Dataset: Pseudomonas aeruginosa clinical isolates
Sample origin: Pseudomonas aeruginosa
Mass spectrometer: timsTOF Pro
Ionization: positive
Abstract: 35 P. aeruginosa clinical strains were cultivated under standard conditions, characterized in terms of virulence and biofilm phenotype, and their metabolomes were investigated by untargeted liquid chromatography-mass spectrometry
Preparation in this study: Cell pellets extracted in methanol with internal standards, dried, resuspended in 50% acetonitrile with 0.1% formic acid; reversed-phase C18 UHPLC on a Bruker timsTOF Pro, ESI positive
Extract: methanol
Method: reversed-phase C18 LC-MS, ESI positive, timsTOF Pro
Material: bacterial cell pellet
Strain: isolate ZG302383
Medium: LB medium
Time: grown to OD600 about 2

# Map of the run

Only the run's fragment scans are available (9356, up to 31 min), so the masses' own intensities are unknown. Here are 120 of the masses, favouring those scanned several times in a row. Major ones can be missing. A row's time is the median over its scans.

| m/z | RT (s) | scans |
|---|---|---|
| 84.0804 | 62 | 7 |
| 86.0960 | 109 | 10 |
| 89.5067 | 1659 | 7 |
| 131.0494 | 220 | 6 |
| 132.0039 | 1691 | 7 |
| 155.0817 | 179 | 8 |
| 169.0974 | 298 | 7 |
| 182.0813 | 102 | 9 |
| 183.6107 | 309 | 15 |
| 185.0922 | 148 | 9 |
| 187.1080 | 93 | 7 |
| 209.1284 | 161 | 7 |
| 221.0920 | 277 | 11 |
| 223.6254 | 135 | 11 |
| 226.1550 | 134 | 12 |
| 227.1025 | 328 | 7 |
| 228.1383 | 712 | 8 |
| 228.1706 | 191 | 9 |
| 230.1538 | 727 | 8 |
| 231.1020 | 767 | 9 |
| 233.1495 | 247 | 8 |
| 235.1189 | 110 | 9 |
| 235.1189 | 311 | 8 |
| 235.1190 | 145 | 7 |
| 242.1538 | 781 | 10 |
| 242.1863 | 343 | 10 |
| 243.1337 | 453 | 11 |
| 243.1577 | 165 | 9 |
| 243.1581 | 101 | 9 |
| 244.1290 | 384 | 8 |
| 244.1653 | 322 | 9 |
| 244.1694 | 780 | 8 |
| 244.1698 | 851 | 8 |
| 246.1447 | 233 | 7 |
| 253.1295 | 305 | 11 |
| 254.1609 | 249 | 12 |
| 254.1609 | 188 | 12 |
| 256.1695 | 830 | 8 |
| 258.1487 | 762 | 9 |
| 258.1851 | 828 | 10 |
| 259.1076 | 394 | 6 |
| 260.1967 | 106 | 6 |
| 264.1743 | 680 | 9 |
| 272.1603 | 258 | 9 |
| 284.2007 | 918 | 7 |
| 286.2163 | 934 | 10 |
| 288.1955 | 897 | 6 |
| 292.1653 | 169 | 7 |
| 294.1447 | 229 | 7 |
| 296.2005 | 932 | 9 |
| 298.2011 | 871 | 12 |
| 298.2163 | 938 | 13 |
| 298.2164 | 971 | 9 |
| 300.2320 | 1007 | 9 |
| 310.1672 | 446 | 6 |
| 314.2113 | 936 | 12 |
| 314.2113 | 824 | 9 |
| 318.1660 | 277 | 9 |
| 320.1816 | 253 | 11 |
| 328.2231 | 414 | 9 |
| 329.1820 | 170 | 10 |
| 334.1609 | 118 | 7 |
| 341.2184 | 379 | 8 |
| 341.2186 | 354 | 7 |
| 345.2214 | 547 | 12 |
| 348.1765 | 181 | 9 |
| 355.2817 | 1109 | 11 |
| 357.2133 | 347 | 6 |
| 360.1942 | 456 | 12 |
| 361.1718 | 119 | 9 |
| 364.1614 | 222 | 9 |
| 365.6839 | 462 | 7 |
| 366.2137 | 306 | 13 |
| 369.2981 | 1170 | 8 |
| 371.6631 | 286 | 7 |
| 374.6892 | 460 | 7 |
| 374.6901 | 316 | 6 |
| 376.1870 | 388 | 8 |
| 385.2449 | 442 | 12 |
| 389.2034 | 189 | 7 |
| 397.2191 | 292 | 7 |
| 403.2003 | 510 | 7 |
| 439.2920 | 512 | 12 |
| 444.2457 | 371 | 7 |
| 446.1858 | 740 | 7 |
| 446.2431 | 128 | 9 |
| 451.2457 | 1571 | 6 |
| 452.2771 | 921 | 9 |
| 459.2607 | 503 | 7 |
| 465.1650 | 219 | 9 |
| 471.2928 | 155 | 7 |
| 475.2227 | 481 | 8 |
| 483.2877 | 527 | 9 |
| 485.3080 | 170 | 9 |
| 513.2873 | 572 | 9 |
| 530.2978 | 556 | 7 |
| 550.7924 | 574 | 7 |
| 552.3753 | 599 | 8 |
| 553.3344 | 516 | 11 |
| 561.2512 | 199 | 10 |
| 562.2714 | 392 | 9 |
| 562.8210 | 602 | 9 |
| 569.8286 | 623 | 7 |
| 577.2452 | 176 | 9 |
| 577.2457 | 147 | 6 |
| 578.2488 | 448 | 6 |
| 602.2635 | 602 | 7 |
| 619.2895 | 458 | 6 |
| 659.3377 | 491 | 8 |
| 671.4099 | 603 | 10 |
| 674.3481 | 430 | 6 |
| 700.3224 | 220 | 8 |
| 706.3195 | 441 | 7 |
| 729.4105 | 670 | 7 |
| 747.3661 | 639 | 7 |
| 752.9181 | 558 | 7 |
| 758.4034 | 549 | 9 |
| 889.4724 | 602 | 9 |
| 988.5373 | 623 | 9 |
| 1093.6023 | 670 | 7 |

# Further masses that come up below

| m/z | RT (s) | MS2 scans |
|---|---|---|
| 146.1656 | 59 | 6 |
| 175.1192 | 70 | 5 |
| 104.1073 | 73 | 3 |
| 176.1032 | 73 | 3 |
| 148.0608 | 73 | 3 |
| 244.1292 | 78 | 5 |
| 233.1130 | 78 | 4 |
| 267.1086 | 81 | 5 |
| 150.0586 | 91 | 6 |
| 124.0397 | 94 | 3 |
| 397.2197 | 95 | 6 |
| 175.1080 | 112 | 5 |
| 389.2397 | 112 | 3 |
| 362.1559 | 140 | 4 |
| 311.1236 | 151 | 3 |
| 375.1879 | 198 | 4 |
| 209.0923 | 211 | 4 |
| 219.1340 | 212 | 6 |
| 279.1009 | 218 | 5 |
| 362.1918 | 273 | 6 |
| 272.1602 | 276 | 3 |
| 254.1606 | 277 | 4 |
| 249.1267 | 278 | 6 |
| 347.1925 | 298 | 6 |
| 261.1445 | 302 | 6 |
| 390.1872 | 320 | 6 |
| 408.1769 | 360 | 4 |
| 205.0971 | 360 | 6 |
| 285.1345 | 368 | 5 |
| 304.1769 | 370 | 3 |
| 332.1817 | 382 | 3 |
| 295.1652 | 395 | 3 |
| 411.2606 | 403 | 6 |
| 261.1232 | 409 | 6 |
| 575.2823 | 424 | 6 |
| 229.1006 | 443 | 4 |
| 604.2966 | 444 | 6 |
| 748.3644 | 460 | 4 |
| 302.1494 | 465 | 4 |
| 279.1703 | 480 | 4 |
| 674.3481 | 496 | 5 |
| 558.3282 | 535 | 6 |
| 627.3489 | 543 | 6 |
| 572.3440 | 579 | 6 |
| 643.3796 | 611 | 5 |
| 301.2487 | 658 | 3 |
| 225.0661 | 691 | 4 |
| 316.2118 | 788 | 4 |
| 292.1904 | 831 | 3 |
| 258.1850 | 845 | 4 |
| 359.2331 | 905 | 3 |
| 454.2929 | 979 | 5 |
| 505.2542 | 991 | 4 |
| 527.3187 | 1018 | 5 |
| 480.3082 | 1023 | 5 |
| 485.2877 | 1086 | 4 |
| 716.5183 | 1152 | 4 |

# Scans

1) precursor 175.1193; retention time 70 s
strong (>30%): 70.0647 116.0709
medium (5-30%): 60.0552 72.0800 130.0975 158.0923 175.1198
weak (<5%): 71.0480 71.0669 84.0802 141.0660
Level 2: Arginine | C6H14N4O2 | [M+H]+ | N=C(N)NCCCC(N)C(=O)O. Compound class: Organic acids and derivatives / Carboxylic acids and derivatives.
Assigned peaks:
m/z 175.1198 C6H15N4O2+ (precursor)
m/z 158.0923 C6H12N3O2+ (loss of NH3)
m/z 130.0975 C5H12N3O+ (loss of CH3NO)
m/z 116.0709 C5H10NO2+ (loss of CH5N3)
m/z 72.0800 C4H10N+
m/z 70.0647 C4H8N+

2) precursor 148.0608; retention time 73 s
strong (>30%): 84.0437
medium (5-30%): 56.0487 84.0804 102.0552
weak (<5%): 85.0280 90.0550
Putatively glutamic acid (C5H9NO4, [M+H]+): NC(CCC(=O)O)C(=O)O.
Assigned peaks:
m/z 102.0552 C4H8NO2+ (loss of CH2O2)
m/z 85.0280 C4H5O2+ (loss of CH5NO2)
m/z 84.0437 C4H6NO+ (loss of CH2O2 + H2O)
m/z 56.0487 C3H6N+ (loss of C2H4O4)

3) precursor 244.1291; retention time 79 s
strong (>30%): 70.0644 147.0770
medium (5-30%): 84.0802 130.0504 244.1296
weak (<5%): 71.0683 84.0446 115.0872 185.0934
[M+H]+ of C10H17N3O4; probably Pro-Gln, NC(=O)CCC(NC(=O)C1CCCN1)C(=O)O or a near isomer. Class: Carboxylic acids and derivatives.
Assigned peaks:
m/z 244.1296 C10H18N3O4+ (precursor)
m/z 147.0770 C5H11N2O3+ (loss of C5H7NO)
m/z 130.0504 C5H8NO3+
m/z 84.0802 C5H10N+
m/z 70.0644 C4H8N+

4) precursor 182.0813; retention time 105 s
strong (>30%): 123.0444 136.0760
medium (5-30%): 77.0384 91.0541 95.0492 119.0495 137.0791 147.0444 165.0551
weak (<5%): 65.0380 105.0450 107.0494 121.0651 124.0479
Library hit: Tyrosine; C9H11NO3; [M+H]+; NC(Cc1ccc(O)cc1)C(=O)O.
Assigned peaks:
m/z 165.0551 C9H9O3+ (loss of NH3)
m/z 147.0444 C9H7O2+ (loss of H2O + NH3)
m/z 136.0760 C8H10NO+ (loss of CH2O2)
m/z 123.0444 C7H7O2+ (loss of C2H5NO)
m/z 121.0651 C8H9O+ (loss of CH3NO2)
m/z 119.0495 C8H7O+ (loss of CH5NO2)
m/z 107.0494 C7H7O+ (loss of C2H5NO2)
m/z 95.0492 C6H7O+ (loss of C3H5NO2)
m/z 91.0541 C7H7+ (loss of C2H5NO3)
m/z 77.0384 C6H5+
m/z 65.0380 C5H5+

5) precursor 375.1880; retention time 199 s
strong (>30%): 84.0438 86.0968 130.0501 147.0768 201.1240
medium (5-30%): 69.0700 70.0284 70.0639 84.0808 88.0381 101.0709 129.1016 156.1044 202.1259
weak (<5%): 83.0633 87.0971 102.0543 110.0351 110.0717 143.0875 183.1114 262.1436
[M+H]+ of C15H26N4O7; a weak lead is Asp-Ile-Gln, CCC(C)C(NC(=O)C(N)CC(=O)O)C(=O)NC(CCC(N)=O)C(=O)O or something close to it. Class: Polypeptides.
Ranked candidates for C15H26N4O7 [M+H]+:
Asp-Ile-Gln, CCC(C)C(NC(=O)C(N)CC(=O)O)C(=O)NC(CCC(N)=O)C(=O)O: 37%
something else: 63%
Assigned peaks:
m/z 201.1240 C9H17N2O3+
m/z 147.0768 C5H11N2O3+
m/z 130.0501 C5H8NO3+
m/z 129.1016 C6H13N2O+
m/z 110.0717 C5H8N3+
m/z 101.0709 C4H9N2O+
m/z 86.0968 C5H12N+
m/z 84.0808 C5H10N+
m/z 84.0438 C4H6NO+
m/z 70.0284 C3H4NO+
m/z 69.0700 C5H9+

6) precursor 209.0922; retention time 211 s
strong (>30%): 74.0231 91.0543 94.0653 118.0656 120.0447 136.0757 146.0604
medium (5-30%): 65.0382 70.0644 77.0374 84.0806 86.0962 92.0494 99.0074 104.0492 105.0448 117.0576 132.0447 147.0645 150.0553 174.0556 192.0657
[M+H]+ of Kynurenine (C10H12N2O3); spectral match. Nc1ccccc1C(=O)CC(N)C(=O)O.
Assigned peaks:
m/z 192.0657 C10H10NO3+ (loss of NH3)
m/z 174.0556 C10H8NO2+ (loss of H2O + NH3)
m/z 150.0553 C8H8NO2+ (loss of C2H5NO)
m/z 146.0604 C9H8NO+ (loss of CH5NO2)
m/z 136.0757 C8H10NO+ (loss of C2H3NO2)
m/z 132.0447 C8H6NO+ (loss of C2H7NO2)
m/z 120.0447 C7H6NO+ (loss of C3H7NO2)
m/z 118.0656 C8H8N+ (loss of C2H5NO3)
m/z 117.0576 C8H7N+•
m/z 104.0492 C7H6N+
m/z 99.0074 C4H3O3+
m/z 94.0653 C6H8N+
m/z 92.0494 C6H6N+
m/z 91.0543 C7H7+
m/z 74.0231 C2H4NO2+

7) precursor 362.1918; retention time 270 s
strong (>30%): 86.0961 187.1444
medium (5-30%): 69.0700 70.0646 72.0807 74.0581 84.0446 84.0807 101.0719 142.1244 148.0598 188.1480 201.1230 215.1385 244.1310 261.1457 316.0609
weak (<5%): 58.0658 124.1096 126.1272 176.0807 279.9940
[M+H]+ of C15H27N3O7; a weak lead is Thr-Ile-Glu, CCC(C)C(NC(=O)C(N)C(C)O)C(=O)NC(CCC(=O)O)C(=O)O or something close to it.
Ranked candidates for C15H27N3O7 [M+H]+:
Thr-Ile-Glu, CCC(C)C(NC(=O)C(N)C(C)O)C(=O)NC(CCC(=O)O)C(=O)O: 41%
something else: 59%
Assigned peaks:
m/z 261.1457 C11H21N2O5+
m/z 215.1385 C10H19N2O3+
m/z 201.1230 C9H17N2O3+
m/z 187.1444 C9H19N2O2+
m/z 148.0598 C5H10NO4+
m/z 126.1272 C8H16N+
m/z 101.0719 C4H9N2O+
m/z 86.0961 C5H12N+
m/z 84.0807 C5H10N+
m/z 84.0446 C4H6NO+
m/z 72.0807 C4H10N+
m/z 70.0646 C4H8N+
m/z 69.0700 C5H9+
m/z 58.0658 C3H8N+

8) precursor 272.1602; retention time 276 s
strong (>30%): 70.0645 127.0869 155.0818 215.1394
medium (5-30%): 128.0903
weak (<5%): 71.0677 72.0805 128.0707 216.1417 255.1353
[M+H]+ of C12H21N3O4; a weak lead is Gly-Pro-Val, CC(C)C(NC(=O)C1CCCN1C(=O)CN)C(=O)O or something close to it. Class: Polypeptides.
Assigned peaks:
m/z 215.1394 C10H19N2O3+ (loss of C2H3NO)
m/z 155.0818 C7H11N2O2+
m/z 127.0869 C6H11N2O+
m/z 70.0645 C4H8N+

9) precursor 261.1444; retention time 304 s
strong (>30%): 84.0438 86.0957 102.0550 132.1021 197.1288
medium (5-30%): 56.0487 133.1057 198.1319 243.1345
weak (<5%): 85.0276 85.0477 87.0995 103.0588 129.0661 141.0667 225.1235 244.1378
[M+H]+ of C11H20N2O5; a weak lead is Glu-Leu, CC(C)CC(NC(=O)C(N)CCC(=O)O)C(=O)O or something close to it. Class: Carboxylic acids and derivatives.
Ranked candidates for C11H20N2O5 [M+H]+:
Glu-Leu, CC(C)CC(NC(=O)C(N)CCC(=O)O)C(=O)O: 49%
glutamylisoleucine, CCC(C)C(NC(=O)C(N)CCC(=O)O)C(=O)O: 4%
something else: 47%
Assigned peaks:
m/z 243.1345 C11H19N2O4+ (loss of H2O)
m/z 197.1288 C10H17N2O2+ (loss of CH2O2 + H2O)
m/z 132.1021 C6H14NO2+
m/z 129.0661 C5H9N2O2+
m/z 102.0550 C4H8NO2+
m/z 86.0957 C5H12N+
m/z 84.0438 C4H6NO+
m/z 56.0487 C3H6N+

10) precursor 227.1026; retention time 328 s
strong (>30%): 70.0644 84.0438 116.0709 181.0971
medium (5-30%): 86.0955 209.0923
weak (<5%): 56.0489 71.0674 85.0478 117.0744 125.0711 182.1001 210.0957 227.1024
C10H14N2O4, seen as [M+H]+. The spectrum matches PyroGlu-Pro, O=C1CCC(C(=O)N2CCCC2C(=O)O)N1 (MSI level 2). Compound class: Organic acids and derivatives > Carboxylic acids and derivatives.
Assigned peaks:
m/z 227.1024 C10H15N2O4+ (precursor)
m/z 209.0923 C10H13N2O3+ (loss of H2O)
m/z 181.0971 C9H13N2O2+ (loss of CH2O2)
m/z 125.0711 C6H9N2O+
m/z 116.0709 C5H10NO2+
m/z 84.0438 C4H6NO+
m/z 70.0644 C4H8N+ pyrrolinium (proline/pyrrolidine immonium)
m/z 56.0489 C3H6N+

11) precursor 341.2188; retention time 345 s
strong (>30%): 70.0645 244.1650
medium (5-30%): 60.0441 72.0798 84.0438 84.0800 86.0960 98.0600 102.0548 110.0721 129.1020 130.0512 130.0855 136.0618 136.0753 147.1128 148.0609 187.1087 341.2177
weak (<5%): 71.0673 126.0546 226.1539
Level 3: C16H28N4O4 | [M+H]+ | prolylprolyllysine or isomer | N(C(=O)C1CCCN1C(=O)C1CCCN1)C(CCCCN)C(=O)O.
Assigned peaks:
m/z 341.2177 C16H29N4O4+ (precursor)
m/z 244.1650 C11H22N3O3+ (loss of C5H7NO)
m/z 147.1128 C6H15N2O2+
m/z 136.0753 C8H10NO+
m/z 130.0855 C6H12NO2+
m/z 129.1020 C6H13N2O+
m/z 126.0546 C6H8NO2+
m/z 110.0721 C5H8N3+
m/z 98.0600 C5H8NO+
m/z 86.0960 C5H12N+
m/z 84.0800 C5H10N+
m/z 84.0438 C4H6NO+
m/z 70.0645 C4H8N+

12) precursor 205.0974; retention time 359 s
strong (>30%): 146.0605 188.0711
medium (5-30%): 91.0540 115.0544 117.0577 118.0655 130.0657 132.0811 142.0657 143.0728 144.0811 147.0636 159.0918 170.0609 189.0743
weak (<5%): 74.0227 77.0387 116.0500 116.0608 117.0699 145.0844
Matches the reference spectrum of Tryptophan. Formula C11H12N2O2, ion [M+H]+, structure NC(Cc1c[nH]c2ccccc12)C(=O)O.
Assigned peaks:
m/z 188.0711 C11H10NO2+ (loss of NH3)
m/z 170.0609 C11H8NO+ (loss of H2O + NH3)
m/z 159.0918 C10H11N2+ tryptophan immonium
m/z 146.0605 C9H8NO+ (loss of C2H5NO)
m/z 144.0811 C10H10N+ (loss of CH3NO2)
m/z 143.0728 C10H9N+•
m/z 142.0657 C10H8N+ (loss of CH5NO2)
m/z 132.0811 C9H10N+ (loss of C2H3NO2)
m/z 130.0657 C9H8N+ indolylmethyl (quinolinium)
m/z 118.0655 C8H8N+ (loss of C3H5NO2)
m/z 117.0577 C8H7N+•
m/z 115.0544 C9H7+ (loss of C2H6N2O2)
m/z 91.0540 C7H7+

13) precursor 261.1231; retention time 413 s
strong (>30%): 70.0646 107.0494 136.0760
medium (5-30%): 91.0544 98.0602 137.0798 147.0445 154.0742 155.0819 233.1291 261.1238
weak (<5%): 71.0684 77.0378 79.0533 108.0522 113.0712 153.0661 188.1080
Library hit: cyclo(tyrosyl-prolyl); C14H16N2O3; [M+H]+; O=C1C(Cc2ccc(O)cc2)N=C(O)C2CCCN12. Compound class: Organic acids and derivatives > Carboxylic acids and derivatives.
Assigned peaks:
m/z 261.1238 C14H17N2O3+ (precursor)
m/z 233.1291 C13H17N2O2+ (loss of CO)
m/z 188.1080 C12H14NO+ (loss of C2H3NO2)
m/z 155.0819 C7H11N2O2+
m/z 154.0742 C7H10N2O2+•
m/z 147.0445 C9H7O2+
m/z 136.0760 C8H10NO+ tyrosine immonium
m/z 113.0712 C5H9N2O+
m/z 107.0494 C7H7O+ hydroxybenzyl
m/z 98.0602 C5H8NO+
m/z 70.0646 C4H8N+ pyrrolinium (proline/pyrrolidine immonium)

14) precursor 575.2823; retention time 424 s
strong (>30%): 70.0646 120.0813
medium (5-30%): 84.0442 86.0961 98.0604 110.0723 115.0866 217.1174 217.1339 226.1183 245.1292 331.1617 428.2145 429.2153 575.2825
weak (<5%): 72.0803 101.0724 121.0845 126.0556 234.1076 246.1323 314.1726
[M+H]+ of C27H38N6O8; probably NC(=O)CCC(NC(=O)C1CCCN1C(=O)C1CCCN1C(=O)C(N)Cc1ccccc1)C(=O)NC(CO)C(=O)O or a near isomer. Class: Polypeptides.
Assigned peaks:
m/z 575.2825 C27H39N6O8+ (precursor)
m/z 428.2145 C18H30N5O7+
m/z 331.1617 C13H23N4O6+
m/z 245.1292 C14H17N2O2+
m/z 226.1183 C10H16N3O3+
m/z 217.1339 C13H17N2O+
m/z 126.0556 C6H8NO2+
m/z 120.0813 C8H10N+
m/z 115.0866 C5H11N2O+
m/z 110.0723 C5H8N3+
m/z 98.0604 C5H8NO+
m/z 86.0961 C5H12N+
m/z 84.0442 C4H6NO+
m/z 70.0646 C4H8N+

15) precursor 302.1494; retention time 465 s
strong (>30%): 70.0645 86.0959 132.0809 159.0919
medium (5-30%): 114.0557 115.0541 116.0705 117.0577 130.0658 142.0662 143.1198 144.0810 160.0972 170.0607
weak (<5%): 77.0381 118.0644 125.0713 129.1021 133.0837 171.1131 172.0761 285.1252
[M+H]+ of C16H19N3O3; probably trp-pro, NC(Cc1c[nH]c2ccccc12)C(=O)N1CCCC1C(=O)O or a near isomer. Class: Carboxylic acids and derivatives.
Ranked candidates for C16H19N3O3 [M+H]+:
trp-pro, NC(Cc1c[nH]c2ccccc12)C(=O)N1CCCC1C(=O)O: 48%
something else: 52%
Assigned peaks:
m/z 172.0761 C11H10NO+
m/z 170.0607 C11H8NO+
m/z 159.0919 C10H11N2+
m/z 144.0810 C10H10N+
m/z 142.0662 C10H8N+
m/z 132.0809 C9H10N+
m/z 130.0658 C9H8N+
m/z 129.1021 C6H13N2O+
m/z 117.0577 C8H7N+•
m/z 116.0705 C5H10NO2+
m/z 115.0541 C9H7+
m/z 114.0557 C5H8NO2+
m/z 86.0959 C5H12N+
m/z 77.0381 C6H5+
m/z 70.0645 C4H8N+

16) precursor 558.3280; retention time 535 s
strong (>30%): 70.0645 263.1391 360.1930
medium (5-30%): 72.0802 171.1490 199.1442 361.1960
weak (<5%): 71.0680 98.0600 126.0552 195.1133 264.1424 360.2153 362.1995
[M+H]+ of C29H43N5O6; probably CC(C)C(N)C(=O)NC(C(=O)N1CCCC1C(=O)N1CCCC1C(=O)NC(Cc1ccccc1)C(=O)O)C(C)C or a near isomer. Class: Polypeptides.
Assigned peaks:
m/z 360.1930 C19H26N3O4+
m/z 263.1391 C14H19N2O3+
m/z 199.1442 C10H19N2O2+
m/z 195.1133 C10H15N2O2+
m/z 171.1490 C9H19N2O+
m/z 72.0802 C4H10N+
m/z 70.0645 C4H8N+

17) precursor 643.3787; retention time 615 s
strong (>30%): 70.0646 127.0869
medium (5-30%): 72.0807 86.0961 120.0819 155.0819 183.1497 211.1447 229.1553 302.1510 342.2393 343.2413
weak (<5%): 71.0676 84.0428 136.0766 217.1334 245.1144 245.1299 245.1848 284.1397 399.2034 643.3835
[M+H]+ of C33H50N6O7; a weak lead is CCC(C)C(NC(=O)C1CCCN1C(=O)C(Cc1ccccc1)NC(=O)C1CCCN1C(=O)CN)C(=O)NC(CC(C)C)C(=O)O or something close to it. Class: Polypeptides.
Ranked candidates for C33H50N6O7 [M+H]+:
CCC(C)C(NC(=O)C1CCCN1C(=O)C(Cc1ccccc1)NC(=O)C1CCCN1C(=O)CN)C(=O)NC(CC(C)C)C(=O)O: 19%
CCC(C)C(NC(=O)C(NC(=O)C1CCCN1C(=O)C(Cc1ccccc1)NC(=O)C1CCCN1C(=O)CN)C(C)CC)C(=O)O: 12%
something else: 69%
Assigned peaks:
m/z 643.3835 C33H51N6O7+ (precursor)
m/z 342.2393 C17H32N3O4+
m/z 302.1510 C16H20N3O3+
m/z 284.1397 C16H18N3O2+
m/z 229.1553 C11H21N2O3+
m/z 217.1334 C13H17N2O+
m/z 211.1447 C11H19N2O2+
m/z 183.1497 C10H19N2O+
m/z 155.0819 C7H11N2O2+
m/z 136.0766 C8H10NO+
m/z 127.0869 C6H11N2O+
m/z 120.0819 C8H10N+
m/z 86.0961 C5H12N+
m/z 72.0807 C4H10N+
m/z 70.0646 C4H8N+

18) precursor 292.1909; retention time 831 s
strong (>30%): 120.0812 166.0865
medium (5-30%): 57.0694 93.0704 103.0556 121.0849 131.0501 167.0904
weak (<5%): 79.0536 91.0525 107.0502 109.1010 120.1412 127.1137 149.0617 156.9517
C17H25NO3, seen as [M+H]+. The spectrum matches Phe-C8:0, O=C(O)C(Cc1ccccc1)NC(=O)CCCCCCC (MSI level 2).
Assigned peaks:
m/z 166.0865 C9H12NO2+
m/z 131.0501 C9H7O+
m/z 120.0812 C8H10N+ phenylalanine immonium
m/z 109.1010 C8H13+
m/z 107.0502 C7H7O+
m/z 57.0694 C4H9+

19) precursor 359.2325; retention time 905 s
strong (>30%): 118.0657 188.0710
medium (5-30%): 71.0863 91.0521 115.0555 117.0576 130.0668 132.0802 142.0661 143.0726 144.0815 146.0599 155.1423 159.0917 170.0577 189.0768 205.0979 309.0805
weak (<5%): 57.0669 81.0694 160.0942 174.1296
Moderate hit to C10:0 N-Acyl Tryptophan, CCCCCCCCCC(=O)NC(Cc1c[nH]c2ccccc12)C(=O)O; C21H30N2O3 as [M+H]+. The formula is firmer than the structure.
Assigned peaks:
m/z 205.0979 C11H13N2O2+
m/z 188.0710 C11H10NO2+
m/z 159.0917 C10H11N2+
m/z 146.0599 C9H8NO+
m/z 144.0815 C10H10N+
m/z 143.0726 C10H9N+•
m/z 142.0661 C10H8N+
m/z 132.0802 C9H10N+
m/z 118.0657 C8H8N+
m/z 117.0576 C8H7N+•

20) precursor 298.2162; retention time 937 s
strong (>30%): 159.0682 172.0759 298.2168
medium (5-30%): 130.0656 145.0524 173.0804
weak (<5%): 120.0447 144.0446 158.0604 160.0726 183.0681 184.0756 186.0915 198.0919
[M+H]+ of C20H27NO; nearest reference CCCCCCCCC=CCc1cc(=O)c2ccccc2[nH]1, or a close isomer. Branching and double-bond position are not determined by this spectrum.
Assigned peaks:
m/z 298.2168 C20H28NO+ (precursor)
m/z 198.0919 C13H12NO+
m/z 186.0915 C12H12NO+
m/z 184.0756 C12H10NO+
m/z 172.0759 C11H10NO+
m/z 159.0682 C10H9NO+•
m/z 158.0604 C10H8NO+
m/z 130.0656 C9H8N+

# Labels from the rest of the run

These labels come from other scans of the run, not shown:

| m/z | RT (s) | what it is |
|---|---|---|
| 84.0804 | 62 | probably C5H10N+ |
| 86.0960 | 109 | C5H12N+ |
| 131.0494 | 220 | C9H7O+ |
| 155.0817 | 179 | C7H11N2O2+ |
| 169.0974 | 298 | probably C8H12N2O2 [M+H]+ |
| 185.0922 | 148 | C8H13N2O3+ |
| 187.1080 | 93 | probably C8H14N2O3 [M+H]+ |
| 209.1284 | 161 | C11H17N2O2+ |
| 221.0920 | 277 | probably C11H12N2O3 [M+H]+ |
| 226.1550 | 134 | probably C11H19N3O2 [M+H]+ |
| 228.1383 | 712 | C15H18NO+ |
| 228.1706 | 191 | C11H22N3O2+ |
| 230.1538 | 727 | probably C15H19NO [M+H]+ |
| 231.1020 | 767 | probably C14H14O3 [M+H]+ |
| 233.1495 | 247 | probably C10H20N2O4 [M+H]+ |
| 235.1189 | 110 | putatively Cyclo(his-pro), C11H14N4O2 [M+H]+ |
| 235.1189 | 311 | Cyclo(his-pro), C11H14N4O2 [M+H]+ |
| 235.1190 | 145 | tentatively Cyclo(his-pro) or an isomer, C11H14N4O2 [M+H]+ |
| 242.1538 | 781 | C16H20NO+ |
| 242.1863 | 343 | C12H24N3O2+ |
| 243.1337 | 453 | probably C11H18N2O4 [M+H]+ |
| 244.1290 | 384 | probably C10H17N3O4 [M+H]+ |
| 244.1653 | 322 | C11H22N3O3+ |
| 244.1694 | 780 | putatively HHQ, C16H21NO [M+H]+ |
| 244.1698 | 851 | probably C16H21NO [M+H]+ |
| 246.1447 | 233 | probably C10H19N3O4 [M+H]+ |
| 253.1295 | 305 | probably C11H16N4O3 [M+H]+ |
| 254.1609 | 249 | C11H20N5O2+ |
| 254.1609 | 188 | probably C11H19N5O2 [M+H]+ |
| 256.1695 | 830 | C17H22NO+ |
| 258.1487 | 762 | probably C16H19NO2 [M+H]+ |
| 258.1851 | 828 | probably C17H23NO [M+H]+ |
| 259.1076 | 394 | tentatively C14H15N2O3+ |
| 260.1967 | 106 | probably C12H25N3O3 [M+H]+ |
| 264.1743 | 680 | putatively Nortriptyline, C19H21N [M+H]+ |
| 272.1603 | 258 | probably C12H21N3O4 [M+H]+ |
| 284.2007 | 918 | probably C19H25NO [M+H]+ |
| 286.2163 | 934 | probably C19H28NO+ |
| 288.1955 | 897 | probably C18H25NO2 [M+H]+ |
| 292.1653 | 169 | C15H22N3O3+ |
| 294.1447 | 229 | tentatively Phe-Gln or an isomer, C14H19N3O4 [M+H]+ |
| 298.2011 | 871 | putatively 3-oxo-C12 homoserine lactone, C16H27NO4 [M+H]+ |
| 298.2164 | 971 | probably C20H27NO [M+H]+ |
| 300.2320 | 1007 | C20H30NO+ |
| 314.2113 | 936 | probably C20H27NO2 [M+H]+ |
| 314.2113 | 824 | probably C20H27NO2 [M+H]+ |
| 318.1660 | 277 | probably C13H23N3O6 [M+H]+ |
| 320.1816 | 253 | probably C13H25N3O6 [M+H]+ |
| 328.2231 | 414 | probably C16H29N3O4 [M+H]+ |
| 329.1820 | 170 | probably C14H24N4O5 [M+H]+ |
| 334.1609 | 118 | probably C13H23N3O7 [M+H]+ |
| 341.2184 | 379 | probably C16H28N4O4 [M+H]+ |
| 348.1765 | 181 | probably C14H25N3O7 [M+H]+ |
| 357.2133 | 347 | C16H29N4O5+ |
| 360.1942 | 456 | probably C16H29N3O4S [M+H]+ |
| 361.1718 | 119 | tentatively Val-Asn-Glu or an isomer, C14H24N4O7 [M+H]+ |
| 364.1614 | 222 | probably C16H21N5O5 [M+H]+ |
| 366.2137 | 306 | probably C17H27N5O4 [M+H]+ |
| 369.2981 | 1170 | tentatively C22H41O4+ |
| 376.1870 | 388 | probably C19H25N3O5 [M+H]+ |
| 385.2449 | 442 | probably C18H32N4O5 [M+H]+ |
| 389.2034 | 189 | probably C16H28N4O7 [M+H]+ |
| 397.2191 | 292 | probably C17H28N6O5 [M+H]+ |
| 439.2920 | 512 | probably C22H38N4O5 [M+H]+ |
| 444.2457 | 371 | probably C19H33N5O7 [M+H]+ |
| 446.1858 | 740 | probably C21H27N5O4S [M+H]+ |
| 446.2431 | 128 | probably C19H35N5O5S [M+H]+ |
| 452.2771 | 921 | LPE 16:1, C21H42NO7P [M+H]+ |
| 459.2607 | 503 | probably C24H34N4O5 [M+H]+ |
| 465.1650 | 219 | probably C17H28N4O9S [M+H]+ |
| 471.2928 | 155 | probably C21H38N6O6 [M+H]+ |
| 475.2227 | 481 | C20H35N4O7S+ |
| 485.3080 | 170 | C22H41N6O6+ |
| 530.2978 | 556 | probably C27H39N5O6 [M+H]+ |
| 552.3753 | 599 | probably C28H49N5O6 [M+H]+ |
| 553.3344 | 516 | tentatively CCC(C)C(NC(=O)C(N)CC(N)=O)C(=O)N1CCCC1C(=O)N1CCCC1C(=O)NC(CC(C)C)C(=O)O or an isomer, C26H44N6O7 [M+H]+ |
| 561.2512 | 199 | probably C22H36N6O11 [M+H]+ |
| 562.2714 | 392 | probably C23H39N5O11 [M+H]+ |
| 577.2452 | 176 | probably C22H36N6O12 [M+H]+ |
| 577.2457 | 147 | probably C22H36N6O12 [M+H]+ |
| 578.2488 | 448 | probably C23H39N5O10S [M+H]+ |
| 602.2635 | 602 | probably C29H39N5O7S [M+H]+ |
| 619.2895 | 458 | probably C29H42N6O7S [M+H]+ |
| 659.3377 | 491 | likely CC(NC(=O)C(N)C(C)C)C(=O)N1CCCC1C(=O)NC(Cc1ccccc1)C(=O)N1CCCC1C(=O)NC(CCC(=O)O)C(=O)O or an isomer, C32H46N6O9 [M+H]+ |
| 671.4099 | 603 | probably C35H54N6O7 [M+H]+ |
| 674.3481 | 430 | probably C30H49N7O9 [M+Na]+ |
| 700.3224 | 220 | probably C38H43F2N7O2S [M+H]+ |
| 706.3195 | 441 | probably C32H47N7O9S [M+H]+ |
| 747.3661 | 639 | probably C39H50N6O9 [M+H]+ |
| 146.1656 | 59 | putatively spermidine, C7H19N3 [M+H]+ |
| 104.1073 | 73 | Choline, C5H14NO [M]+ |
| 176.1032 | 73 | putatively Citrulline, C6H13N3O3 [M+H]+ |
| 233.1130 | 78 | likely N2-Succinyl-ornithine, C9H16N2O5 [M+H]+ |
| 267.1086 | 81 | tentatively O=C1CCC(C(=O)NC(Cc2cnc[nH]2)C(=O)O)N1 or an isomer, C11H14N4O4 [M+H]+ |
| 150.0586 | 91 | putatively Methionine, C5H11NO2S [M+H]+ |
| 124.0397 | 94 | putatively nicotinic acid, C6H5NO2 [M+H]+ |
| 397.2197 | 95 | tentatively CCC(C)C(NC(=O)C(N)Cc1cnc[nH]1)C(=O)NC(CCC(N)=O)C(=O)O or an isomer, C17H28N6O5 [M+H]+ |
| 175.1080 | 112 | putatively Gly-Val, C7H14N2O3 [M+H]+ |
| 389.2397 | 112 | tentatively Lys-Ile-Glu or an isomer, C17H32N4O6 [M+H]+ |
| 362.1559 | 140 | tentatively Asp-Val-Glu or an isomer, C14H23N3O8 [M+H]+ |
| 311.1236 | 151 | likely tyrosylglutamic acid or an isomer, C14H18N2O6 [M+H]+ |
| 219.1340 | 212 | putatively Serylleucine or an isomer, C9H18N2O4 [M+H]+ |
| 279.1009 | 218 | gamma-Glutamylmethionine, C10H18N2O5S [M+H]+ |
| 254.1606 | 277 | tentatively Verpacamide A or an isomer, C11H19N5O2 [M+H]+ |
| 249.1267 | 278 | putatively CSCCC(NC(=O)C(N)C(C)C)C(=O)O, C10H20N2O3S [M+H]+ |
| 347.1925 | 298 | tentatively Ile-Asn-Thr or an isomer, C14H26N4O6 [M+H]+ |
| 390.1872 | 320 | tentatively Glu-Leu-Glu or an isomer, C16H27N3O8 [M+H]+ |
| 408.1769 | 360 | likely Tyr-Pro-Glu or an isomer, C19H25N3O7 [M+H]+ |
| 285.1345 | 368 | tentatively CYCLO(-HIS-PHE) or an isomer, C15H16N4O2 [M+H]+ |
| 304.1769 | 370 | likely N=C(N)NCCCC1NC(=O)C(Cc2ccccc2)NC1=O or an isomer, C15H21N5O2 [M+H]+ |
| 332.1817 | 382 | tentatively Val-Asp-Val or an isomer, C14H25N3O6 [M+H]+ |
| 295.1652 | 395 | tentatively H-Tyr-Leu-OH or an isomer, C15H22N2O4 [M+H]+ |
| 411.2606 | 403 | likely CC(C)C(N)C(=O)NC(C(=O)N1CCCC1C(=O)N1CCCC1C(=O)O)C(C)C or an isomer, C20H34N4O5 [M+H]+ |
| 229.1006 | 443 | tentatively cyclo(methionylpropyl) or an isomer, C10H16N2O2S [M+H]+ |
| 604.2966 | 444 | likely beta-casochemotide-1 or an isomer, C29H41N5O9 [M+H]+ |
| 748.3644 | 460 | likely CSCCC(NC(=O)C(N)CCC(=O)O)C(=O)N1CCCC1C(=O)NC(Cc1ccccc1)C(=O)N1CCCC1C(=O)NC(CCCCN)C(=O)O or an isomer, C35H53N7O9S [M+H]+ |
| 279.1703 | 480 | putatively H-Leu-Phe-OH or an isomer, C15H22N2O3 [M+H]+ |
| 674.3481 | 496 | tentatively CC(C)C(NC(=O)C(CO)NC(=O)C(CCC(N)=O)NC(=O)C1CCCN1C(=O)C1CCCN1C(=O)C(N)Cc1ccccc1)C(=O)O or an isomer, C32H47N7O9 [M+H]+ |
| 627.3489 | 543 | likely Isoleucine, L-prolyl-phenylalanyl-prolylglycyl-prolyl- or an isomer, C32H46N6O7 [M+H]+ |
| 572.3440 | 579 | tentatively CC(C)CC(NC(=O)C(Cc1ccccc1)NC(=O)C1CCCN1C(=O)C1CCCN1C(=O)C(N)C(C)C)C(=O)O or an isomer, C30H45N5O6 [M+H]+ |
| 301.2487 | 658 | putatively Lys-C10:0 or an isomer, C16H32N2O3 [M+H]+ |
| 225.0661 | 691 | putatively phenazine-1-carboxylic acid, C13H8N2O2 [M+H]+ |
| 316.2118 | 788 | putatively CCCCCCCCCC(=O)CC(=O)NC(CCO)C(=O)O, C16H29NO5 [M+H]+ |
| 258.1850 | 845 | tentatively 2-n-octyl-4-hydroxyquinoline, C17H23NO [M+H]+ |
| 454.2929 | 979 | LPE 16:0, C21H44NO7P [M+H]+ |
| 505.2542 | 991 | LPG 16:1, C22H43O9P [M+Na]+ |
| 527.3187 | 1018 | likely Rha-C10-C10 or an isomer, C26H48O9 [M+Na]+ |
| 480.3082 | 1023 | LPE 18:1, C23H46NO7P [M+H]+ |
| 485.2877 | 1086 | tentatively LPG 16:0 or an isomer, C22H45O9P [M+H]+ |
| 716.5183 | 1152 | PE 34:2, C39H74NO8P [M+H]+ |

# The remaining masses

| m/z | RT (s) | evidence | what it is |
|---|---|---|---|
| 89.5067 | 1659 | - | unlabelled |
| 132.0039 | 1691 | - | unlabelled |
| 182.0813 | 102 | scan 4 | putatively Tyrosine, C9H11NO3 [M+H]+ |
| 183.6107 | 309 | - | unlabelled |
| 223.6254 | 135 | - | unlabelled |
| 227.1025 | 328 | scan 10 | putatively PyroGlu-Pro, C10H14N2O4 [M+H]+ |
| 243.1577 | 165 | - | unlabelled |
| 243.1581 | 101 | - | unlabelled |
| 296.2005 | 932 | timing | probably [M+H-H2O]+ of the molecule that gives 314.2113 (C20H27NO2) |
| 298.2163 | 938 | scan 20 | tentatively CCCCCCCCC=CCc1cc(=O)c2ccccc2[nH]1 or an isomer, C20H27NO [M+H]+ |
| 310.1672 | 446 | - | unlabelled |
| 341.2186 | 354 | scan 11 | tentatively prolylprolyllysine or an isomer, C16H28N4O4 [M+H]+ |
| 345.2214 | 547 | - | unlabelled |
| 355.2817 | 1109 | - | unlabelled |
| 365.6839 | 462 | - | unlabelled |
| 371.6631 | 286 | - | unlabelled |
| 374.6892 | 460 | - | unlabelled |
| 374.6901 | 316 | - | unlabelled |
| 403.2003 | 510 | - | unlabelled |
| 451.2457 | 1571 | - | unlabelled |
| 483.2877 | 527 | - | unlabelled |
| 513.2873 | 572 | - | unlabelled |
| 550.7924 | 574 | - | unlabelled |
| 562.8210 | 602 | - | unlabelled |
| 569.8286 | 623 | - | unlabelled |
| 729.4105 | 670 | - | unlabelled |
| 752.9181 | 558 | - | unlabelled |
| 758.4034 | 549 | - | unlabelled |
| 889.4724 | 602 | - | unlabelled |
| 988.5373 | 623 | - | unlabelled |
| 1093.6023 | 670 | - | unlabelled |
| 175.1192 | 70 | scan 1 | putatively Arginine, C6H14N4O2 [M+H]+ |
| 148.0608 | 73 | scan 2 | putatively glutamic acid, C5H9NO4 [M+H]+ |
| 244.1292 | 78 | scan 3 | likely Pro-Gln or an isomer, C10H17N3O4 [M+H]+ |
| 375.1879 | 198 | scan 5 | tentatively Asp-Ile-Gln or an isomer, C15H26N4O7 [M+H]+ |
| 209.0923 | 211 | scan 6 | putatively Kynurenine, C10H12N2O3 [M+H]+ |
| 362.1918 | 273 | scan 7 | tentatively Thr-Ile-Glu or an isomer, C15H27N3O7 [M+H]+ |
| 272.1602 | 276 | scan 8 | tentatively Gly-Pro-Val or an isomer, C12H21N3O4 [M+H]+ |
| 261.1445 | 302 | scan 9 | tentatively Glu-Leu or an isomer, C11H20N2O5 [M+H]+ |
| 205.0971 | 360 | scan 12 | putatively Tryptophan, C11H12N2O2 [M+H]+ |
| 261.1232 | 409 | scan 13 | putatively cyclo(tyrosyl-prolyl), C14H16N2O3 [M+H]+ |
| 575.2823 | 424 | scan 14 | likely NC(=O)CCC(NC(=O)C1CCCN1C(=O)C1CCCN1C(=O)C(N)Cc1ccccc1)C(=O)NC(CO)C(=O)O or an isomer, C27H38N6O8 [M+H]+ |
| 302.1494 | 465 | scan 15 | likely trp-pro or an isomer, C16H19N3O3 [M+H]+ |
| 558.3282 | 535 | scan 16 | likely CC(C)C(N)C(=O)NC(C(=O)N1CCCC1C(=O)N1CCCC1C(=O)NC(Cc1ccccc1)C(=O)O)C(C)C or an isomer, C29H43N5O6 [M+H]+ |
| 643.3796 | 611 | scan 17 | tentatively CCC(C)C(NC(=O)C1CCCN1C(=O)C(Cc1ccccc1)NC(=O)C1CCCN1C(=O)CN)C(=O)NC(CC(C)C)C(=O)O or an isomer, C33H50N6O7 [M+H]+ |
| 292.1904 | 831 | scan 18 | putatively Phe-C8:0, C17H25NO3 [M+H]+ |
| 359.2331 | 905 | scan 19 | tentatively C10:0 N-Acyl Tryptophan or an isomer, C21H30N2O3 [M+H]+ |

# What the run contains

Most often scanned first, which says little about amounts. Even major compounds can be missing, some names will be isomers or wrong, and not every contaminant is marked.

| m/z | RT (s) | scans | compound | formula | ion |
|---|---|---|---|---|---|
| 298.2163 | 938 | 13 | tentatively CCCCCCCCC=CCc1cc(=O)c2ccccc2[nH]1 or an isomer | C20H27NO | [M+H]+ |
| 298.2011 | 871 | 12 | putatively 3-oxo-C12 homoserine lactone | C16H27NO4 | [M+H]+ |
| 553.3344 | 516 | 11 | tentatively CCC(C)C(NC(=O)C(N)CC(N)=O)C(=O)N1CCCC1C(=O)N1CCCC1C(=O)NC(CC(C)C)C(=O)O or an isomer | C26H44N6O7 | [M+H]+ |
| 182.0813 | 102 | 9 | putatively Tyrosine | C9H11NO3 | [M+H]+ |
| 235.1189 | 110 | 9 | putatively Cyclo(his-pro) | C11H14N4O2 | [M+H]+ |
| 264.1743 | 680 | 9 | putatively Nortriptyline | C19H21N | [M+H]+ |
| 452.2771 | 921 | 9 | LPE 16:1 | C21H42NO7P | [M+H]+ |
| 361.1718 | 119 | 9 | tentatively Val-Asn-Glu or an isomer | C14H24N4O7 | [M+H]+ |
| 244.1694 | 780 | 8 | putatively HHQ | C16H21NO | [M+H]+ |
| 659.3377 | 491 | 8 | likely CC(NC(=O)C(N)C(C)C)C(=O)N1CCCC1C(=O)NC(Cc1ccccc1)C(=O)N1CCCC1C(=O)NC(CCC(=O)O)C(=O)O or an isomer | C32H46N6O9 | [M+H]+ |
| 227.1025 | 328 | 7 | putatively PyroGlu-Pro | C10H14N2O4 | [M+H]+ |
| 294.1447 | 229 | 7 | tentatively Phe-Gln or an isomer | C14H19N3O4 | [M+H]+ |
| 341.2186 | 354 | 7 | tentatively prolylprolyllysine or an isomer | C16H28N4O4 | [M+H]+ |
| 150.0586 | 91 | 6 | putatively Methionine | C5H11NO2S | [M+H]+ |
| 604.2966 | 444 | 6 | likely beta-casochemotide-1 or an isomer | C29H41N5O9 | [M+H]+ |
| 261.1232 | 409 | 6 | putatively cyclo(tyrosyl-prolyl) | C14H16N2O3 | [M+H]+ |
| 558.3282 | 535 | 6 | likely CC(C)C(N)C(=O)NC(C(=O)N1CCCC1C(=O)N1CCCC1C(=O)NC(Cc1ccccc1)C(=O)O)C(C)C or an isomer | C29H43N5O6 | [M+H]+ |
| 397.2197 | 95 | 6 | tentatively CCC(C)C(NC(=O)C(N)Cc1cnc[nH]1)C(=O)NC(CCC(N)=O)C(=O)O or an isomer | C17H28N6O5 | [M+H]+ |
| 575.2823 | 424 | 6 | likely NC(=O)CCC(NC(=O)C1CCCN1C(=O)C1CCCN1C(=O)C(N)Cc1ccccc1)C(=O)NC(CO)C(=O)O or an isomer | C27H38N6O8 | [M+H]+ |
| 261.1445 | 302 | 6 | tentatively Glu-Leu or an isomer | C11H20N2O5 | [M+H]+ |
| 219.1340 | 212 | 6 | putatively Serylleucine or an isomer | C9H18N2O4 | [M+H]+ |
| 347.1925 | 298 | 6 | tentatively Ile-Asn-Thr or an isomer | C14H26N4O6 | [M+H]+ |
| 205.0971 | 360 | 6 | putatively Tryptophan | C11H12N2O2 | [M+H]+ |
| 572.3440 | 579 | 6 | tentatively CC(C)CC(NC(=O)C(Cc1ccccc1)NC(=O)C1CCCN1C(=O)C1CCCN1C(=O)C(N)C(C)C)C(=O)O or an isomer | C30H45N5O6 | [M+H]+ |
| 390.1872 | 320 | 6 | tentatively Glu-Leu-Glu or an isomer | C16H27N3O8 | [M+H]+ |
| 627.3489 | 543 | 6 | likely Isoleucine, L-prolyl-phenylalanyl-prolylglycyl-prolyl- or an isomer | C32H46N6O7 | [M+H]+ |
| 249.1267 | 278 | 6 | putatively CSCCC(NC(=O)C(N)C(C)C)C(=O)O | C10H20N2O3S | [M+H]+ |
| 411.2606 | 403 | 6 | likely CC(C)C(N)C(=O)NC(C(=O)N1CCCC1C(=O)N1CCCC1C(=O)O)C(C)C or an isomer | C20H34N4O5 | [M+H]+ |
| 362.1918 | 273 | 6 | tentatively Thr-Ile-Glu or an isomer | C15H27N3O7 | [M+H]+ |
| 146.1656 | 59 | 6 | putatively spermidine | C7H19N3 | [M+H]+ |
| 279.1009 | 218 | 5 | gamma-Glutamylmethionine | C10H18N2O5S | [M+H]+ |
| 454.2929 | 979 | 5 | LPE 16:0 | C21H44NO7P | [M+H]+ |
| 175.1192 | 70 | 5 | putatively Arginine | C6H14N4O2 | [M+H]+ |
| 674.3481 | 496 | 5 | tentatively CC(C)C(NC(=O)C(CO)NC(=O)C(CCC(N)=O)NC(=O)C1CCCN1C(=O)C1CCCN1C(=O)C(N)Cc1ccccc1)C(=O)O or an isomer | C32H47N7O9 | [M+H]+ |
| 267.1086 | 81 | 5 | tentatively O=C1CCC(C(=O)NC(Cc2cnc[nH]2)C(=O)O)N1 or an isomer | C11H14N4O4 | [M+H]+ |
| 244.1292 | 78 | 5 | likely Pro-Gln or an isomer | C10H17N3O4 | [M+H]+ |
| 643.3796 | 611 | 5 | tentatively CCC(C)C(NC(=O)C1CCCN1C(=O)C(Cc1ccccc1)NC(=O)C1CCCN1C(=O)CN)C(=O)NC(CC(C)C)C(=O)O or an isomer | C33H50N6O7 | [M+H]+ |
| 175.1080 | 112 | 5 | putatively Gly-Val | C7H14N2O3 | [M+H]+ |
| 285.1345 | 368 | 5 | tentatively CYCLO(-HIS-PHE) or an isomer | C15H16N4O2 | [M+H]+ |
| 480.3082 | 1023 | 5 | LPE 18:1 | C23H46NO7P | [M+H]+ |
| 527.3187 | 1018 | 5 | likely Rha-C10-C10 or an isomer | C26H48O9 | [M+Na]+ |
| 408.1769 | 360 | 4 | likely Tyr-Pro-Glu or an isomer | C19H25N3O7 | [M+H]+ |
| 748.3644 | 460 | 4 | likely CSCCC(NC(=O)C(N)CCC(=O)O)C(=O)N1CCCC1C(=O)NC(Cc1ccccc1)C(=O)N1CCCC1C(=O)NC(CCCCN)C(=O)O or an isomer | C35H53N7O9S | [M+H]+ |
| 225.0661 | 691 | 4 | putatively phenazine-1-carboxylic acid | C13H8N2O2 | [M+H]+ |
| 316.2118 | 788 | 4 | putatively CCCCCCCCCC(=O)CC(=O)NC(CCO)C(=O)O | C16H29NO5 | [M+H]+ |
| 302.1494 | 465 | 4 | likely trp-pro or an isomer | C16H19N3O3 | [M+H]+ |
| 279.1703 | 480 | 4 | putatively H-Leu-Phe-OH or an isomer | C15H22N2O3 | [M+H]+ |
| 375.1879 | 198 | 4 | tentatively Asp-Ile-Gln or an isomer | C15H26N4O7 | [M+H]+ |
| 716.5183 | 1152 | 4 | PE 34:2 | C39H74NO8P | [M+H]+ |
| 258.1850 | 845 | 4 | tentatively 2-n-octyl-4-hydroxyquinoline | C17H23NO | [M+H]+ |
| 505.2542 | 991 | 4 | LPG 16:1 | C22H43O9P | [M+Na]+ |
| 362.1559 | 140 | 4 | tentatively Asp-Val-Glu or an isomer | C14H23N3O8 | [M+H]+ |
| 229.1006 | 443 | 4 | tentatively cyclo(methionylpropyl) or an isomer | C10H16N2O2S | [M+H]+ |
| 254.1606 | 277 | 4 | tentatively Verpacamide A or an isomer | C11H19N5O2 | [M+H]+ |
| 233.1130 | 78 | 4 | likely N2-Succinyl-ornithine | C9H16N2O5 | [M+H]+ |
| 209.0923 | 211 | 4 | putatively Kynurenine | C10H12N2O3 | [M+H]+ |
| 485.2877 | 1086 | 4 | tentatively LPG 16:0 or an isomer | C22H45O9P | [M+H]+ |
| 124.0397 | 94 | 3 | putatively nicotinic acid | C6H5NO2 | [M+H]+ |
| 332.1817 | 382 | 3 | tentatively Val-Asp-Val or an isomer | C14H25N3O6 | [M+H]+ |
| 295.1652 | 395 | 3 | tentatively H-Tyr-Leu-OH or an isomer | C15H22N2O4 | [M+H]+ |
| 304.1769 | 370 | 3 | likely N=C(N)NCCCC1NC(=O)C(Cc2ccccc2)NC1=O or an isomer | C15H21N5O2 | [M+H]+ |
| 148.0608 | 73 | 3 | putatively glutamic acid | C5H9NO4 | [M+H]+ |
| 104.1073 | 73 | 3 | Choline | C5H14NO | [M]+ |
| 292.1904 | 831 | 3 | putatively Phe-C8:0 | C17H25NO3 | [M+H]+ |
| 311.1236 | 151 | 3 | likely tyrosylglutamic acid or an isomer | C14H18N2O6 | [M+H]+ |
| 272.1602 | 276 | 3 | tentatively Gly-Pro-Val or an isomer | C12H21N3O4 | [M+H]+ |
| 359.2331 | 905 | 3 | tentatively C10:0 N-Acyl Tryptophan or an isomer | C21H30N2O3 | [M+H]+ |
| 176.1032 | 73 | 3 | putatively Citrulline | C6H13N3O3 | [M+H]+ |
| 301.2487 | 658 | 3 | putatively Lys-C10:0 or an isomer | C16H32N2O3 | [M+H]+ |
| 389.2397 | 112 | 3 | tentatively Lys-Ile-Glu or an isomer | C17H32N4O6 | [M+H]+ |